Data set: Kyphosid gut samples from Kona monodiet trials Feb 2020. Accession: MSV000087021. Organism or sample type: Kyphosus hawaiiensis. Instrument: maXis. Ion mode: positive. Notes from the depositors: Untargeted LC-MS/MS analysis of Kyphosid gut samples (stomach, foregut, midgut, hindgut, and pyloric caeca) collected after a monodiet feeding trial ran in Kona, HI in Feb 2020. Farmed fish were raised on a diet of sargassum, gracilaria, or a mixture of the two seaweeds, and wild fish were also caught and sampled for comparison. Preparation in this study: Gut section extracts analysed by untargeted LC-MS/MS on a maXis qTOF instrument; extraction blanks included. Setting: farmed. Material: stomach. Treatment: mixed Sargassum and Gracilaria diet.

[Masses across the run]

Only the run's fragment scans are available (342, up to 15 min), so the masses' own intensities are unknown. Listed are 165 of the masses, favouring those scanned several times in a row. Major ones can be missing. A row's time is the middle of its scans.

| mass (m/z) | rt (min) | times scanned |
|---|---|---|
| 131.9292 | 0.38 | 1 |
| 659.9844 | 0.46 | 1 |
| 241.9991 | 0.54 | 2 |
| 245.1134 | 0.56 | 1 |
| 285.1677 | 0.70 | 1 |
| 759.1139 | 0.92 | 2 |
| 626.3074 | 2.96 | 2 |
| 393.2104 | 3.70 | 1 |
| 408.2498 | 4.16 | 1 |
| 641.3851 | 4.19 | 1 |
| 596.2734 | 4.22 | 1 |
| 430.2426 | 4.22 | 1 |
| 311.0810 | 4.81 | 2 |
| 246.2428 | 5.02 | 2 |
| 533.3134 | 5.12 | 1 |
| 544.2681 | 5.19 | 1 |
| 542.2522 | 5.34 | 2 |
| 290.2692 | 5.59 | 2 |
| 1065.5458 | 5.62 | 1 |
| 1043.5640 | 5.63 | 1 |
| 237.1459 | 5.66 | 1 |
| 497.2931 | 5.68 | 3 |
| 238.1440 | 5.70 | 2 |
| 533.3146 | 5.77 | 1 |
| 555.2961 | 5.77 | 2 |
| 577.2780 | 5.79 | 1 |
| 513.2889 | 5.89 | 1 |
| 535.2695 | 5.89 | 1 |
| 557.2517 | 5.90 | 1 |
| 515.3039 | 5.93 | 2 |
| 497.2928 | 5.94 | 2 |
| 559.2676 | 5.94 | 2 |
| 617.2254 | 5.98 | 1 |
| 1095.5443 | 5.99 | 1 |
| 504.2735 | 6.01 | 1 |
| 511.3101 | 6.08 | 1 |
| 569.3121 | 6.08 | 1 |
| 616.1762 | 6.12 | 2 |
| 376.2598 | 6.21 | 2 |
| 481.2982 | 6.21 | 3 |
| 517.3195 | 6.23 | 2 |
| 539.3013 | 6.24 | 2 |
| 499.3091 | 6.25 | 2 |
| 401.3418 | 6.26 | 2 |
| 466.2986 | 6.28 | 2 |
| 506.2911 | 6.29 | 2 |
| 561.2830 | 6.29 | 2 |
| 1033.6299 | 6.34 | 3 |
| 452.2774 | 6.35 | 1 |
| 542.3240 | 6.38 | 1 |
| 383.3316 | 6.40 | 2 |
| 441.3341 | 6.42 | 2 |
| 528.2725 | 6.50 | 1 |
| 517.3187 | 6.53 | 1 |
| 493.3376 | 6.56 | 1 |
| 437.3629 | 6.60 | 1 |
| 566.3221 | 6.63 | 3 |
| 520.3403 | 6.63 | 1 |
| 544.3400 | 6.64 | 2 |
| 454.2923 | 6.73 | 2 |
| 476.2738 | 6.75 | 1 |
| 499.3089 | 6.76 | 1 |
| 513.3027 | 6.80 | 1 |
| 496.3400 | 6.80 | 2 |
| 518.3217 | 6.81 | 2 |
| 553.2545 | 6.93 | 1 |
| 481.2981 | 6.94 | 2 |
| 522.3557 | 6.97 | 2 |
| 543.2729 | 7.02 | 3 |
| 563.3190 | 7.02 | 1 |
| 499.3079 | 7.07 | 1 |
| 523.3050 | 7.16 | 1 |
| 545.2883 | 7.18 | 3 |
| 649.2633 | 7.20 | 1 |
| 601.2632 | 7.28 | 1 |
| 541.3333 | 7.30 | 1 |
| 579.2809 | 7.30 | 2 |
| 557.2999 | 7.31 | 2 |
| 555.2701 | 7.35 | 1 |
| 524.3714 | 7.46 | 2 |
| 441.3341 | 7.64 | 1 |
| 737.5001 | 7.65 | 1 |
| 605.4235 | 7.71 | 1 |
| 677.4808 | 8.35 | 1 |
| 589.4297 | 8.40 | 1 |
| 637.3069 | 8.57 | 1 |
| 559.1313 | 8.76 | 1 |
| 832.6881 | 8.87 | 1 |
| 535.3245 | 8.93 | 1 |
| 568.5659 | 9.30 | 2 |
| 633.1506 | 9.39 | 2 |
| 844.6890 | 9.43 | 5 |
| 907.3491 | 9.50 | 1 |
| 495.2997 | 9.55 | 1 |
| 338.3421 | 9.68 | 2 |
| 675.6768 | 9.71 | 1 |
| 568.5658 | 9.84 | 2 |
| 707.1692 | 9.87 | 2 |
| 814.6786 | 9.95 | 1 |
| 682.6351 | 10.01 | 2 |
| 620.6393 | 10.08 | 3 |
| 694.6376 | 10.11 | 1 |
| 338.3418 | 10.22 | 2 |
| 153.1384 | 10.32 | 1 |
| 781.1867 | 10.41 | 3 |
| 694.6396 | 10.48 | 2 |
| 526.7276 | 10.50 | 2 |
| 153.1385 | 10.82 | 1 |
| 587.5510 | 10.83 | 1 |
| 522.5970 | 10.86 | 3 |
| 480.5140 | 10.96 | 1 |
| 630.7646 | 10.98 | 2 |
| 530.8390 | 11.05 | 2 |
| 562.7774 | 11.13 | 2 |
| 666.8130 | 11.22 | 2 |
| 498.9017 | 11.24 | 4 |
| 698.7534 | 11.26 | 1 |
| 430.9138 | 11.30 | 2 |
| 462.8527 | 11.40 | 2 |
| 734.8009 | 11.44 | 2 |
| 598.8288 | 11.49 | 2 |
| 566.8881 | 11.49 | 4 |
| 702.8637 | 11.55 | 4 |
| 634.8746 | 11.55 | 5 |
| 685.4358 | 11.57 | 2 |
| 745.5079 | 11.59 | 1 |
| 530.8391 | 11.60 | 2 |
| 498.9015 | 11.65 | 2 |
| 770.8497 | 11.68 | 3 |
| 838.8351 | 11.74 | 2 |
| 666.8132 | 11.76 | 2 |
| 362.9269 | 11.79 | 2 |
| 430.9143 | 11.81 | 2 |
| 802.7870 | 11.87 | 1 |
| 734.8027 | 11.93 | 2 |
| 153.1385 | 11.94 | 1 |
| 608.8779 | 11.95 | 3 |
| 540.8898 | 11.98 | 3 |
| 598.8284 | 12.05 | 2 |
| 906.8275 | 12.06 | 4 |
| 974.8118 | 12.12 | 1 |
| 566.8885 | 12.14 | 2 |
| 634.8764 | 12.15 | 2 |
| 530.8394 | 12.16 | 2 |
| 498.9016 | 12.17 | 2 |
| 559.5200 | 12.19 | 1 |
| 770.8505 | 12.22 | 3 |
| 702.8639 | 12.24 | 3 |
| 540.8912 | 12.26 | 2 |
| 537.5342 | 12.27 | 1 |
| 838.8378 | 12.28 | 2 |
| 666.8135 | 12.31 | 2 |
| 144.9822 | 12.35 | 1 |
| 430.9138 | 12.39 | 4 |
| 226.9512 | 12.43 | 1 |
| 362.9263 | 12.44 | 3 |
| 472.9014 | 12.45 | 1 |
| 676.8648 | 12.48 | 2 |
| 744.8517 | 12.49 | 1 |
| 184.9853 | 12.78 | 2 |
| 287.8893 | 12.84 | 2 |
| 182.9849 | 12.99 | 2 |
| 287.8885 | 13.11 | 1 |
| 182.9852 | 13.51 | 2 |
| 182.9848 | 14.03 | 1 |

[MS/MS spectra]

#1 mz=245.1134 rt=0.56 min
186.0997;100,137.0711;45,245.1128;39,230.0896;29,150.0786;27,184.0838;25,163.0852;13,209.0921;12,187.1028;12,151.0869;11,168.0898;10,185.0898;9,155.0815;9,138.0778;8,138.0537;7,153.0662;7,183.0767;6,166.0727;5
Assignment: Likely Palythine, COC1=C(NCC(=O)O)CC(O)(CO)CC1=N (C10H16N2O5, [M+H]+). Confidence 0.81. Likely class: Carboxylic acids and derivatives.
Fragment ions:
- m/z 245.1128 C10H17N2O5+ (precursor)
- m/z 230.0896 C9H14N2O5+•
- m/z 209.0921 C10H13N2O3+
- m/z 184.0838 C8H12N2O3+•
- m/z 183.0767 C8H11N2O3+
- m/z 155.0815 C7H11N2O2+
- m/z 153.0662 C7H9N2O2+
- m/z 151.0869 C8H11N2O+
- m/z 150.0786 C8H10N2O+•
- m/z 137.0711 C7H9N2O+
Structure candidates for C10H16N2O5 [M+H]+, most likely first:
- Palythine, COC1=C(NCC(=O)O)CC(O)(CO)CC1=N: 0.81
- not listed: 0.19

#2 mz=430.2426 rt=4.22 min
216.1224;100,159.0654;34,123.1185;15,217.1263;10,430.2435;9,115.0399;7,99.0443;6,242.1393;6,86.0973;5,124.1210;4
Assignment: Likely COC(=O)CCC(=O)OCCN1C(C)(C)CC(OC(=O)CCC(=O)OC)CC1(C)C (C21H35NO8, [M+H]+). Confidence 0.78. Likely class: Carboxylic acids and derivatives.
Fragment ions:
- m/z 430.2435 C21H36NO8+ (precursor)
- m/z 242.1393 C12H20NO4+
- m/z 216.1224 C10H18NO4+
- m/z 159.0654 C7H11O4+
- m/z 115.0399 C5H7O3+
- m/z 99.0443 C5H7O2+
- m/z 86.0973 C5H12N+
Structure candidates for C21H35NO8 [M+H]+, most likely first:
- COC(=O)CCC(=O)OCCN1C(C)(C)CC(OC(=O)CCC(=O)OC)CC1(C)C: 0.78
- not listed: 0.22

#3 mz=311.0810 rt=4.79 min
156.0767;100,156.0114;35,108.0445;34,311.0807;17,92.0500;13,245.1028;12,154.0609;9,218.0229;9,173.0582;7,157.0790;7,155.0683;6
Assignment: Likely Sulfadimethoxine, COc1cc(NS(=O)(=O)c2ccc(N)cc2)nc(OC)n1 (C12H14N4O4S, [M+H]+). Confidence 0.79. Likely class: Benzene and substituted derivatives.
Fragment ions:
- m/z 311.0807 C12H15N4O4S+ (precursor)
- m/z 245.1028 C12H13N4O2+
- m/z 218.0229 C6H8N3O4S+
- m/z 156.0767 C6H10N3O2+
- m/z 156.0114 C6H6NO2S+
- m/z 154.0609 C6H8N3O2+
- m/z 108.0445 C6H6NO+
- m/z 92.0500 C6H6N+
Structure candidates for C12H14N4O4S [M+H]+, most likely first:
- Sulfadimethoxine, COc1cc(NS(=O)(=O)c2ccc(N)cc2)nc(OC)n1: 0.79
- sulphamoprine, COc1cc(OC)nc(NS(=O)(=O)c2ccc(N)cc2)n1: 0.09
- Sulfadoxine, COc1ncnc(NS(=O)(=O)c2ccc(N)cc2)c1OC: 0.05
- not listed: 0.07

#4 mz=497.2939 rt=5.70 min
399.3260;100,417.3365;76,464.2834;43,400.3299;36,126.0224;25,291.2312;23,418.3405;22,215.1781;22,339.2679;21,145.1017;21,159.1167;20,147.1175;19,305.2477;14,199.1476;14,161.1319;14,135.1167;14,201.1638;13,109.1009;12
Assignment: CARP toxin, C27H48O8S, [M+H-2H2O]+, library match (level 2). SMILES CC(CCCC(CO)COS(=O)(=O)O)C1CCC2C3C(O)CC4CC(O)CCC4(C)C3CC(O)C12C.
Fragment ions:
- m/z 417.3365 C27H45O3+
- m/z 399.3260 C27H43O2+
- m/z 305.2477 C20H33O2+
- m/z 291.2312 C19H31O2+
- m/z 201.1638 C15H21+
- m/z 199.1476 C15H19+
- m/z 161.1319 C12H17+
- m/z 159.1167 C12H15+
- m/z 147.1175 C11H15+
- m/z 145.1017 C11H13+
- m/z 135.1167 C10H15+
- m/z 109.1009 C8H13+

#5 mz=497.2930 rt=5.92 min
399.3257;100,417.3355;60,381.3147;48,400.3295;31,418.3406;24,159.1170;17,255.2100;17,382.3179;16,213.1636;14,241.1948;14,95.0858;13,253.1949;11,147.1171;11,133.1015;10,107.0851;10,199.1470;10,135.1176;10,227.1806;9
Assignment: [M+H-2H2O]+ of C27H48O8S: 5b-Cyprinol sulfate, CC(CCCC(CO)COS(=O)(=O)O)C1CCC2C3C(O)CC4CC(O)CCC4(C)C3CC(O)C12C, or an isomer much like it. Confidence 0.94. Likely class: Steroids and steroid derivatives.
Fragment ions:
- m/z 417.3355 C27H45O3+
- m/z 399.3257 C27H43O2+
- m/z 255.2100 C19H27+
- m/z 253.1949 C19H25+
- m/z 241.1948 C18H25+
- m/z 227.1806 C17H23+
- m/z 213.1636 C16H21+
- m/z 159.1170 C12H15+
- m/z 147.1171 C11H15+
- m/z 135.1176 C10H15+
- m/z 133.1015 C10H13+
- m/z 107.0851 C8H11+
- m/z 95.0858 C7H11+
Structure candidates for C27H48O8S [M+H-2H2O]+, most likely first:
- CC(CCCC(C)(O)COS(=O)(=O)O)C1CCC2C3C(O)CC4CC(O)CCC4(C)C3CC(O)C12C: 0.07
- 5b-Cyprinol sulfate, CC(CCCC(CO)COS(=O)(=O)O)C1CCC2C3C(O)CC4CC(O)CCC4(C)C3CC(O)C12C: 0.07
- not listed: 0.86

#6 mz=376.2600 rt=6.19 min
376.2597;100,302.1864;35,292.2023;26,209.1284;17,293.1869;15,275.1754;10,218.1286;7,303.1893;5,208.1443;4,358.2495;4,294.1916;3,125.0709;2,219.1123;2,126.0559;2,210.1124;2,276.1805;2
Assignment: Likely CC(C)(C)C(=O)Nc1cc(NC(=O)C(C)(C)C)cc(NC(=O)C(C)(C)C)c1 (C21H33N3O3, [M+H]+). Confidence 0.71. Likely class: Benzene and substituted derivatives.
Fragment ions:
- m/z 376.2597 C21H34N3O3+ (precursor)
- m/z 358.2495 C21H32N3O2+
- m/z 302.1864 C17H24N3O2+
- m/z 293.1869 C16H25N2O3+
- m/z 292.2023 C16H26N3O2+
- m/z 275.1754 C16H23N2O2+
- m/z 219.1123 C12H15N2O2+
- m/z 218.1286 C12H16N3O+
- m/z 210.1124 C11H16NO3+
- m/z 209.1284 C11H17N2O2+
- m/z 208.1443 C11H18N3O+
- m/z 126.0559 C6H8NO2+
- m/z 125.0709 C6H9N2O+
Structure candidates for C21H33N3O3 [M+H]+, most likely first:
- CC(C)(C)C(=O)Nc1cc(NC(=O)C(C)(C)C)cc(NC(=O)C(C)(C)C)c1: 0.71
- not listed: 0.29

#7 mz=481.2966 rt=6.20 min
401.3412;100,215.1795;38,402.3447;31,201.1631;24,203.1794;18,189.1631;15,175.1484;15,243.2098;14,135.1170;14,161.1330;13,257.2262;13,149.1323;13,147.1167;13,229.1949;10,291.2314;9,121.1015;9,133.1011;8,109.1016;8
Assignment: Likely formula C27H48O7S ([M+H-2H2O]+, ion C27H45O5S+). Confidence 0.82. Likely class: Steroids and steroid derivatives.
Fragment ions:
- m/z 401.3412 C27H45O2+
- m/z 291.2314 C19H31O2+
- m/z 257.2262 C19H29+
- m/z 229.1949 C17H25+
- m/z 215.1795 C16H23+
- m/z 203.1794 C15H23+
- m/z 201.1631 C15H21+
- m/z 189.1631 C14H21+
- m/z 175.1484 C13H19+
- m/z 161.1330 C12H17+
- m/z 149.1323 C11H17+
- m/z 147.1167 C11H15+
- m/z 135.1170 C10H15+
- m/z 133.1011 C10H13+
- m/z 121.1015 C9H13+
- m/z 109.1016 C8H13+

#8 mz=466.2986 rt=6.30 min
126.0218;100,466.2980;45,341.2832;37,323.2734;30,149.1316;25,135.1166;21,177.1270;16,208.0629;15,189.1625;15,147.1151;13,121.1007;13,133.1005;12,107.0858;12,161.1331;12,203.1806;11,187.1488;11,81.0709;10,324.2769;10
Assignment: C26H45NO5S, seen as [M+H-H2O]+. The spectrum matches Taurolithocholic acid, CC(CCC(=O)NCCS(=O)(=O)O)C1CCC2C3CCC4CC(O)CCC4(C)C3CCC12C (MSI level 2). Could also be CC(CCC(=O)NCCS(=O)(=O)O)C1CCC2C3CCC4CCCCC4(C)C3CC(O)C12C.
Fragment ions:
- m/z 466.2980 C26H44NO4S+ (precursor)
- m/z 341.2832 C24H37O+
- m/z 323.2734 C24H35+
- m/z 203.1806 C15H23+
- m/z 187.1488 C14H19+
- m/z 177.1270 C12H17O+
- m/z 161.1331 C12H17+
- m/z 135.1166 C10H15+
- m/z 133.1005 C10H13+
- m/z 126.0218 C2H8NO3S+
- m/z 121.1007 C9H13+
- m/z 107.0858 C8H11+

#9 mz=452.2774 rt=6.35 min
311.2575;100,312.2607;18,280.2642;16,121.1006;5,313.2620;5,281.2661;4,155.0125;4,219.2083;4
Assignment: LPE 16:1, C21H42NO7P, [M+H]+; lysophosphatidylethanolamine by its class-specific fragments.
Fragment ions:
- m/z 311.2575 C19H35O3+
- m/z 280.2642 C18H34NO+
- m/z 121.1006 C9H13+

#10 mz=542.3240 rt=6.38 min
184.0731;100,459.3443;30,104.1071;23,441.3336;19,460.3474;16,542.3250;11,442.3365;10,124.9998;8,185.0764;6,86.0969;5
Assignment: Lipid: LPC 20:5 (C28H48NO7P, [M+H]+). The chain is known only by its carbons and double bonds.
Fragment ions:
- m/z 542.3250 C28H49NO7P+ (precursor)
- m/z 184.0731 C5H15NO4P+
- m/z 124.9998 C2H6O4P+
- m/z 104.1071 C5H14NO+
- m/z 86.0969 C5H12N+

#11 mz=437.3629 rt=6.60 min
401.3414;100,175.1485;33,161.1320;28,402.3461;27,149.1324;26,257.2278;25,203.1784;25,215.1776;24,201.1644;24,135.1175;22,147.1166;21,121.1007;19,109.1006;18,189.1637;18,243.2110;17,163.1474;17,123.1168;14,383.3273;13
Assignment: [M+H]+ of C27H48O4; a weak lead is CC(CCCC(CO)CO)C1CCC2C3C(O)CC4CC(O)CCC4(C)C3CCC12C or something close to it. Confidence 0.52. Likely class: Steroids and steroid derivatives.
Fragment ions:
- m/z 401.3414 C27H45O2+
- m/z 201.1644 C15H21+
- m/z 189.1637 C14H21+
- m/z 175.1485 C13H19+
- m/z 163.1474 C12H19+
- m/z 161.1320 C12H17+
- m/z 149.1324 C11H17+
- m/z 147.1166 C11H15+
- m/z 135.1175 C10H15+
- m/z 123.1168 C9H15+
- m/z 121.1007 C9H13+
- m/z 109.1006 C8H13+
Structure candidates for C27H48O4 [M+H]+, most likely first:
- CC(CCCC(CO)CO)C1CCC2C3C(O)CC4CC(O)CCC4(C)C3CCC12C: 0.26
- not listed: 0.74

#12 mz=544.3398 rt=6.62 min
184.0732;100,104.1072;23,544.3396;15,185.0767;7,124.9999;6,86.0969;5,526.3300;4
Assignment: LPC 20:4, C28H50NO7P, [M+H]+; lysophosphatidylcholine by its class-specific fragments. The chain is known only by its carbons and double bonds.
Fragment ions:
- m/z 544.3396 C28H51NO7P+ (precursor)
- m/z 526.3300 C28H49NO6P+
- m/z 184.0732 C5H15NO4P+
- m/z 124.9999 C2H6O4P+
- m/z 104.1072 C5H14NO+
- m/z 86.0969 C5H12N+

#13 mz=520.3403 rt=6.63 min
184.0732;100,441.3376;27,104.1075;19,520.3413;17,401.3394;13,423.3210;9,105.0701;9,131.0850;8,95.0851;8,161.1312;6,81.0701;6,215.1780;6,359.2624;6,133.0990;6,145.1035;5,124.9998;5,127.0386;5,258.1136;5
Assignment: lysophosphatidylcholine; LPC 18:2; C26H50NO7P; [M+H]+.
Fragment ions:
- m/z 520.3413 C26H51NO7P+ (precursor)
- m/z 258.1136 C15H16NO3+
- m/z 184.0732 C5H15NO4P+
- m/z 131.0850 C10H11+
- m/z 127.0386 C6H7O3+
- m/z 124.9998 C2H6O4P+
- m/z 105.0701 C8H9+
- m/z 104.1075 C5H14NO+
- m/z 95.0851 C7H11+
- m/z 81.0701 C6H9+

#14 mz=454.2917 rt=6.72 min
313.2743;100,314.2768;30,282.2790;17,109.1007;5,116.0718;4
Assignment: lysophosphatidylethanolamine; LPE 16:0; C21H44NO7P; [M+H]+. The spectrum gives chain length, not branching or attachment site.
Fragment ions:
- m/z 313.2743 C19H37O3+
- m/z 282.2790 C18H36NO+
- m/z 109.1007 C8H13+

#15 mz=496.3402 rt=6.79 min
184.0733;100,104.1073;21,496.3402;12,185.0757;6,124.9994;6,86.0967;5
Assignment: [M+H]+ of LPC 16:0, C24H50NO7P (rule-based lipid annotation). Branching and the place of the chain on the backbone are not determined.
Fragment ions:
- m/z 496.3402 C24H51NO7P+ (precursor)
- m/z 184.0733 C5H15NO4P+
- m/z 124.9994 C2H6O4P+
- m/z 104.1073 C5H14NO+
- m/z 86.0967 C5H12N+

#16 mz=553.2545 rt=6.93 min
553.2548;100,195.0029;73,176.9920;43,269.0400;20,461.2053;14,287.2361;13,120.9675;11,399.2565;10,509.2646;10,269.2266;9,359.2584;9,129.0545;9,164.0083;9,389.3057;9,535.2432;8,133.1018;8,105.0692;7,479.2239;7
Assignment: Likely the lipid LPG 20:5 (C26H43O9P, [M+Na]+). Confidence 0.79.
Fragment ions:
- m/z 553.2548 C26H43NaO9P+ (precursor)
- m/z 535.2432 C26H41NaO8P+
- m/z 509.2646 C25H43NaO7P+
- m/z 461.2053 C23H35NaO6P+
- m/z 389.3057 C25H41O3+
- m/z 359.2584 C23H35O3+
- m/z 269.2266 C20H29+
- m/z 269.0400 C6H15NaO8P+
- m/z 195.0029 C3H9NaO6P+
- m/z 176.9920 C3H7NaO5P+
- m/z 164.0083 C6H5NaO4+•
- m/z 133.1018 C10H13+
- m/z 129.0545 C6H9O3+
- m/z 105.0692 C8H9+

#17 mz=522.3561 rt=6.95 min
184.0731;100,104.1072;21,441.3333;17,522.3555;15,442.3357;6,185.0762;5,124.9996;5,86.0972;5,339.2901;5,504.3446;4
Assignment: lysophosphatidylcholine; LPC 18:1; C26H52NO7P; [M+H]+. Double-bond position and branching are not determined.
Fragment ions:
- m/z 522.3555 C26H53NO7P+ (precursor)
- m/z 504.3446 C26H51NO6P+
- m/z 441.3333 C22H50O6P+
- m/z 339.2901 C21H39O3+
- m/z 184.0731 C5H15NO4P+
- m/z 124.9996 C2H6O4P+
- m/z 104.1072 C5H14NO+
- m/z 86.0972 C5H12N+

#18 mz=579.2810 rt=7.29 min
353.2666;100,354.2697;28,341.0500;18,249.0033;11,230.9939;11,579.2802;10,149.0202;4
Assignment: Likely the lipid SQMG 16:0 (C25H48O11S, [M+Na]+). Confidence 0.75.
Fragment ions:
- m/z 579.2802 C25H48NaO11S+ (precursor)
- m/z 353.2666 C19H38NaO4+
- m/z 230.9939 C6H8NaO6S+

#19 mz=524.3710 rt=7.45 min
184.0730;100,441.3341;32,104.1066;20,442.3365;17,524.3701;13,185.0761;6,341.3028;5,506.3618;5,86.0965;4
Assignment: LPC 18:0, C26H54NO7P, [M+H]+; lysophosphatidylcholine by its class-specific fragments.
Fragment ions:
- m/z 524.3701 C26H55NO7P+ (precursor)
- m/z 506.3618 C26H53NO6P+
- m/z 441.3341 C22H50O6P+
- m/z 184.0730 C5H15NO4P+
- m/z 104.1066 C5H14NO+
- m/z 86.0965 C5H12N+

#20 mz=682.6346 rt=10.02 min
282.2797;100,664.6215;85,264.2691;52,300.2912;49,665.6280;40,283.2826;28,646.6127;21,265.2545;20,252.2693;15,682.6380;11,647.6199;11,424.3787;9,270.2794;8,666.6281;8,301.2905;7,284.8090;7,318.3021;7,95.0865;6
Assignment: Tentatively the lipid Cer 42:1;O4 (C42H83NO5, [M+H]+).

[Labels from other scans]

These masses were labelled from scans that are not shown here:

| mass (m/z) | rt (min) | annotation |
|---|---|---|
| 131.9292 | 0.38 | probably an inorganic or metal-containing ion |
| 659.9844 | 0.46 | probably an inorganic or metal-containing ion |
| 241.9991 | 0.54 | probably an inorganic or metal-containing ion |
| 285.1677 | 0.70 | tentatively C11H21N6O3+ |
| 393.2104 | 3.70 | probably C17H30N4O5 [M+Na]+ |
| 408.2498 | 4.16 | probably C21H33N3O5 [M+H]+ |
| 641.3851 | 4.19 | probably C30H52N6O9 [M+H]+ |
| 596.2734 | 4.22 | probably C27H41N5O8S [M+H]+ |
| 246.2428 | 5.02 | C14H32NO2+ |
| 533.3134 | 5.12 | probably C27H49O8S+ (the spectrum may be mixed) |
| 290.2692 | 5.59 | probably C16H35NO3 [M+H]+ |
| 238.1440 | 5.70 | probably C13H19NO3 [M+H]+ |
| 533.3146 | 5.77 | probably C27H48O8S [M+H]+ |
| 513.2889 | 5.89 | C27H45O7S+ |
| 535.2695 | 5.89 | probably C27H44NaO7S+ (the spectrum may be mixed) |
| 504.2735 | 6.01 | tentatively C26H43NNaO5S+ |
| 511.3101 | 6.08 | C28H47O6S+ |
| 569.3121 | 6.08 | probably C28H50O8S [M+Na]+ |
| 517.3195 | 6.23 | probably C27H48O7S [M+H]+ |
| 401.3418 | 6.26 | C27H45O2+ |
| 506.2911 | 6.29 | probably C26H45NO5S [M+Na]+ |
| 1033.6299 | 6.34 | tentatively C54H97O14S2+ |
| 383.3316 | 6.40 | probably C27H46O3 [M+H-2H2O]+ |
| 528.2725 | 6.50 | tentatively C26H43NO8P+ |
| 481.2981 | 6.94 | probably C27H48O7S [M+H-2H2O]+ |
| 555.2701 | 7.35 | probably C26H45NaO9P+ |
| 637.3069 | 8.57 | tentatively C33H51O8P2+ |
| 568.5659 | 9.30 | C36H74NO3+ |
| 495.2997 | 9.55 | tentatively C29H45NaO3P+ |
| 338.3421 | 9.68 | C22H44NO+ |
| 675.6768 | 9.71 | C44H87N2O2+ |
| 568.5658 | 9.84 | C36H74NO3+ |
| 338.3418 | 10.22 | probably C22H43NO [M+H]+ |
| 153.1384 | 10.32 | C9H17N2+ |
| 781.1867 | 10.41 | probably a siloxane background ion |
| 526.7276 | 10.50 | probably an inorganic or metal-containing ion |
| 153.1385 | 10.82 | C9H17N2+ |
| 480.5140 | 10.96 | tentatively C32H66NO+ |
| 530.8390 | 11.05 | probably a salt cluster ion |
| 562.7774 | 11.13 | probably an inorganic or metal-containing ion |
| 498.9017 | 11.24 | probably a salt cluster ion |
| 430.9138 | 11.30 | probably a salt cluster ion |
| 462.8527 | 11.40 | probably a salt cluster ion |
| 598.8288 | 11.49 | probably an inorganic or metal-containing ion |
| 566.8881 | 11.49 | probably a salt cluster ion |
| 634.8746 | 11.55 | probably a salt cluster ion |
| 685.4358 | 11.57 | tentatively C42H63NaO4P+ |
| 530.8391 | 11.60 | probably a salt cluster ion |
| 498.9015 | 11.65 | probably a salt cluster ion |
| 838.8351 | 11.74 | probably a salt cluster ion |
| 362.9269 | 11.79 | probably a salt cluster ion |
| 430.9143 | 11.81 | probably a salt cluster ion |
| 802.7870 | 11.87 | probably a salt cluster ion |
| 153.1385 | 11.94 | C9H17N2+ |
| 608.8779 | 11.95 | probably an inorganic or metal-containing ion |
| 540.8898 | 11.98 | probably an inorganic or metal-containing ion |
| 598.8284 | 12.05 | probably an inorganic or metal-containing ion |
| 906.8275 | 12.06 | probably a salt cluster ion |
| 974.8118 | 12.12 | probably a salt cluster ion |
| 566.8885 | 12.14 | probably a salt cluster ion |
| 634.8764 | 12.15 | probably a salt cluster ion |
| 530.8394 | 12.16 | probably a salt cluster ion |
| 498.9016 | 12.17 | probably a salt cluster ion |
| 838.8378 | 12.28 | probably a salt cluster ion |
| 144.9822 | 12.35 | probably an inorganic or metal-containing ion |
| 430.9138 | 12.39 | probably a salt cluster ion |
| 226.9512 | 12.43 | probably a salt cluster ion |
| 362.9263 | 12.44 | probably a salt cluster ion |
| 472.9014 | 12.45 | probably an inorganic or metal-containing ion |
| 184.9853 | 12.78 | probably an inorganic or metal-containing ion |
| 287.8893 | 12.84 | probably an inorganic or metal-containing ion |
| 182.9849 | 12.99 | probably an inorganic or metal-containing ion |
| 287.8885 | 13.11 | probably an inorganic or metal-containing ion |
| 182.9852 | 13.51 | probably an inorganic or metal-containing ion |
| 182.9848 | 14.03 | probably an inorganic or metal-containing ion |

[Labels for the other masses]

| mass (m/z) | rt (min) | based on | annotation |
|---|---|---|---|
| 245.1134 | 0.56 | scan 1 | likely Palythine, C10H16N2O5 [M+H]+ |
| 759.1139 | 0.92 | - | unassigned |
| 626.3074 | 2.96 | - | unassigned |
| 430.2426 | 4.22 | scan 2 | likely COC(=O)CCC(=O)OCCN1C(C)(C)CC(OC(=O)CCC(=O)OC)CC1(C)C, C21H35NO8 [M+H]+, usually a lab contaminant |
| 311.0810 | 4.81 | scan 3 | likely Sulfadimethoxine, C12H14N4O4S [M+H]+, often an added standard |
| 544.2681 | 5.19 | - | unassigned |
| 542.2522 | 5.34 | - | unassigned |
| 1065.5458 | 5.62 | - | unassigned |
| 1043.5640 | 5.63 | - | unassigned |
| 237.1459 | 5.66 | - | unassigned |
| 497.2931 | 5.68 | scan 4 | putatively CARP toxin, C27H48O8S [M+H-2H2O]+ |
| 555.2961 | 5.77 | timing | probably [M+Na]+ of the molecule that gives 533.3146 (C27H48O8S) |
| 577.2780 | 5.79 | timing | probably [M+2Na-H]+ of the molecule that gives 533.3146 (C27H48O8S) |
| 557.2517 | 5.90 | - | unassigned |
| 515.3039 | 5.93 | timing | probably [M+H-H2O]+ of the molecule that gives 497.2928 (5b-Cyprinol sulfate or an isomer) |
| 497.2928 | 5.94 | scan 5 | 5b-Cyprinol sulfate or an isomer, C27H48O8S [M+H-2H2O]+ |
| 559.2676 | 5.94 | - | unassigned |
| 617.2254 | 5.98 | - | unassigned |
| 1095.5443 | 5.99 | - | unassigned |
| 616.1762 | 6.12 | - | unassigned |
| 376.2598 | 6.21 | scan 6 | likely CC(C)(C)C(=O)Nc1cc(NC(=O)C(C)(C)C)cc(NC(=O)C(C)(C)C)c1, C21H33N3O3 [M+H]+, usually a lab contaminant |
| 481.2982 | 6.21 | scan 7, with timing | probably [M+H-2H2O]+ of the molecule that gives 517.3195 (C27H48O7S) |
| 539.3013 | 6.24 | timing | probably [M+Na]+ of the molecule that gives 517.3195 (C27H48O7S) |
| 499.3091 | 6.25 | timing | probably [M+H-H2O]+ of the molecule that gives 517.3195 (C27H48O7S) |
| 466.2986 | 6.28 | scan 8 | putatively Taurolithocholic acid or an isomer, C26H45NO5S [M+H-H2O]+ |
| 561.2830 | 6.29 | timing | probably [M+2Na-H]+ of the molecule that gives 517.3195 (C27H48O7S) |
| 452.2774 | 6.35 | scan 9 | LPE 16:1, C21H42NO7P [M+H]+ |
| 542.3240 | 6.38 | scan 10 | LPC 20:5, C28H48NO7P [M+H]+ |
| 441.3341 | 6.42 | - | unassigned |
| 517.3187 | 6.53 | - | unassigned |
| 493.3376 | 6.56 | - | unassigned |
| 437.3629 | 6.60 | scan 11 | tentatively CC(CCCC(CO)CO)C1CCC2C3C(O)CC4CC(O)CCC4(C)C3CCC12C or an isomer, C27H48O4 [M+H]+ |
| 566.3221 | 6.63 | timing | probably [M+Na]+ of the molecule that gives 544.3400 (LPC 20:4) |
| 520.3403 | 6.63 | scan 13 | LPC 18:2, C26H50NO7P [M+H]+ |
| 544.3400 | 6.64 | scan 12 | LPC 20:4, C28H50NO7P [M+H]+ |
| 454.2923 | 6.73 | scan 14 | LPE 16:0, C21H44NO7P [M+H]+ |
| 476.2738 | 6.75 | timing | probably [M+Na]+ of the molecule that gives 454.2923 (LPE 16:0) |
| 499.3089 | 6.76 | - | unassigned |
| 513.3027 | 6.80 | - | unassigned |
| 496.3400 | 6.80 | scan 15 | LPC 16:0, C24H50NO7P [M+H]+ |
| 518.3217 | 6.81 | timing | probably [M+Na]+ of the molecule that gives 496.3400 (LPC 16:0) |
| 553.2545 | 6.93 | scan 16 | likely LPG 20:5, C26H43O9P [M+Na]+ |
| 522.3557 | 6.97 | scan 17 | LPC 18:1, C26H52NO7P [M+H]+ |
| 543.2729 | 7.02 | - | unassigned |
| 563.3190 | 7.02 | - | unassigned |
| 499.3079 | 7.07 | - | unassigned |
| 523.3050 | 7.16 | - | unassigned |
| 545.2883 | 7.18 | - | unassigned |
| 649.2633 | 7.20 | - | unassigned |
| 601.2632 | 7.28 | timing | probably [M+2Na-H]+ of the molecule that gives 579.2809 (likely SQMG 16:0) |
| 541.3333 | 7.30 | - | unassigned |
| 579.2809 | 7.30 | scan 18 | likely SQMG 16:0, C25H48O11S [M+Na]+ |
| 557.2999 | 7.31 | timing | probably [M+H]+ of the molecule that gives 579.2809 (likely SQMG 16:0) |
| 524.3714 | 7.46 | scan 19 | LPC 18:0, C26H54NO7P [M+H]+ |
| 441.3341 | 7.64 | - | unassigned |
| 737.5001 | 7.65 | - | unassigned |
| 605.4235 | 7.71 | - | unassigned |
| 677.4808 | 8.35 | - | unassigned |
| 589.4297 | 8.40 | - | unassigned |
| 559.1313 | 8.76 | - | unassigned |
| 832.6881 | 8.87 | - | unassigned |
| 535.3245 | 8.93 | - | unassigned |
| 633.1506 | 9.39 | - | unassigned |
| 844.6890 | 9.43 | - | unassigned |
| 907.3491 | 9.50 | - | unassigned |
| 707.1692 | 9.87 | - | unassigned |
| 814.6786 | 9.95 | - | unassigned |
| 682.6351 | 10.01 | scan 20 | tentatively Cer 42:1;O4, C42H83NO5 [M+H]+ |
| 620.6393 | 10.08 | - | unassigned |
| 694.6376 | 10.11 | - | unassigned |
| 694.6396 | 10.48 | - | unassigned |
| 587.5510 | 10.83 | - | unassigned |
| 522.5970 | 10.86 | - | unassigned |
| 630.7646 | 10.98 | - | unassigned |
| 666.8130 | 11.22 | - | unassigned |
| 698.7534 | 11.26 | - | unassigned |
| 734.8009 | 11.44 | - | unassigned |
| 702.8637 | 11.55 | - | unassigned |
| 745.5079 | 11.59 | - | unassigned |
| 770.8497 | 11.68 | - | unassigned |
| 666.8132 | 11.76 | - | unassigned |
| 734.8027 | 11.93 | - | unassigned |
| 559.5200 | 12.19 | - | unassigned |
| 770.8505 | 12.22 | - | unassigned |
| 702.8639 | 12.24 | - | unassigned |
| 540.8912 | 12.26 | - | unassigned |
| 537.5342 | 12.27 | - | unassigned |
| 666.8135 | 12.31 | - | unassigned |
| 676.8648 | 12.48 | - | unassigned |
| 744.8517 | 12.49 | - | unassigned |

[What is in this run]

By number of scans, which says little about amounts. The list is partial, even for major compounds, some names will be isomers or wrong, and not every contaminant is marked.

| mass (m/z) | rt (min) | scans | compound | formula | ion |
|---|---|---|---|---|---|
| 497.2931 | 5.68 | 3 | putatively CARP toxin | C27H48O8S | [M+H-2H2O]+ |
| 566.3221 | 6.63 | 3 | LPC 20:4 | C28H50NO7P | probably [M+Na]+ |
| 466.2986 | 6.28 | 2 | putatively Taurolithocholic acid or an isomer | C26H45NO5S | [M+H-H2O]+ |
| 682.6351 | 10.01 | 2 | tentatively Cer 42:1;O4 | C42H83NO5 | [M+H]+ |
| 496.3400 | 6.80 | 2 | LPC 16:0 | C24H50NO7P | [M+H]+ |
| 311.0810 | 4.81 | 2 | likely Sulfadimethoxine, often an added standard | C12H14N4O4S | [M+H]+ |
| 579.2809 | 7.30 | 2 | likely SQMG 16:0 | C25H48O11S | [M+Na]+ |
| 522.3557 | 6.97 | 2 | LPC 18:1 | C26H52NO7P | [M+H]+ |
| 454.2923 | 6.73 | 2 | LPE 16:0 | C21H44NO7P | [M+H]+ |
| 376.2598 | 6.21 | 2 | likely CC(C)(C)C(=O)Nc1cc(NC(=O)C(C)(C)C)cc(NC(=O)C(C)(C)C)c1, usually a lab contaminant | C21H33N3O3 | [M+H]+ |
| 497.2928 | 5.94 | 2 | 5b-Cyprinol sulfate or an isomer | C27H48O8S | [M+H-2H2O]+ |
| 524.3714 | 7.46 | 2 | LPC 18:0 | C26H54NO7P | [M+H]+ |
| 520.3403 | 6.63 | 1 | LPC 18:2 | C26H50NO7P | [M+H]+ |
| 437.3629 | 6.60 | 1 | tentatively CC(CCCC(CO)CO)C1CCC2C3C(O)CC4CC(O)CCC4(C)C3CCC12C or an isomer | C27H48O4 | [M+H]+ |
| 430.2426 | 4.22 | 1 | likely COC(=O)CCC(=O)OCCN1C(C)(C)CC(OC(=O)CCC(=O)OC)CC1(C)C, usually a lab contaminant | C21H35NO8 | [M+H]+ |
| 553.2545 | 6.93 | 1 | likely LPG 20:5 | C26H43O9P | [M+Na]+ |
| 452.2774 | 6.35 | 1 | LPE 16:1 | C21H42NO7P | [M+H]+ |
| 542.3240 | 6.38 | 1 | LPC 20:5 | C28H48NO7P | [M+H]+ |
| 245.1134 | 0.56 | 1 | likely Palythine | C10H16N2O5 | [M+H]+ |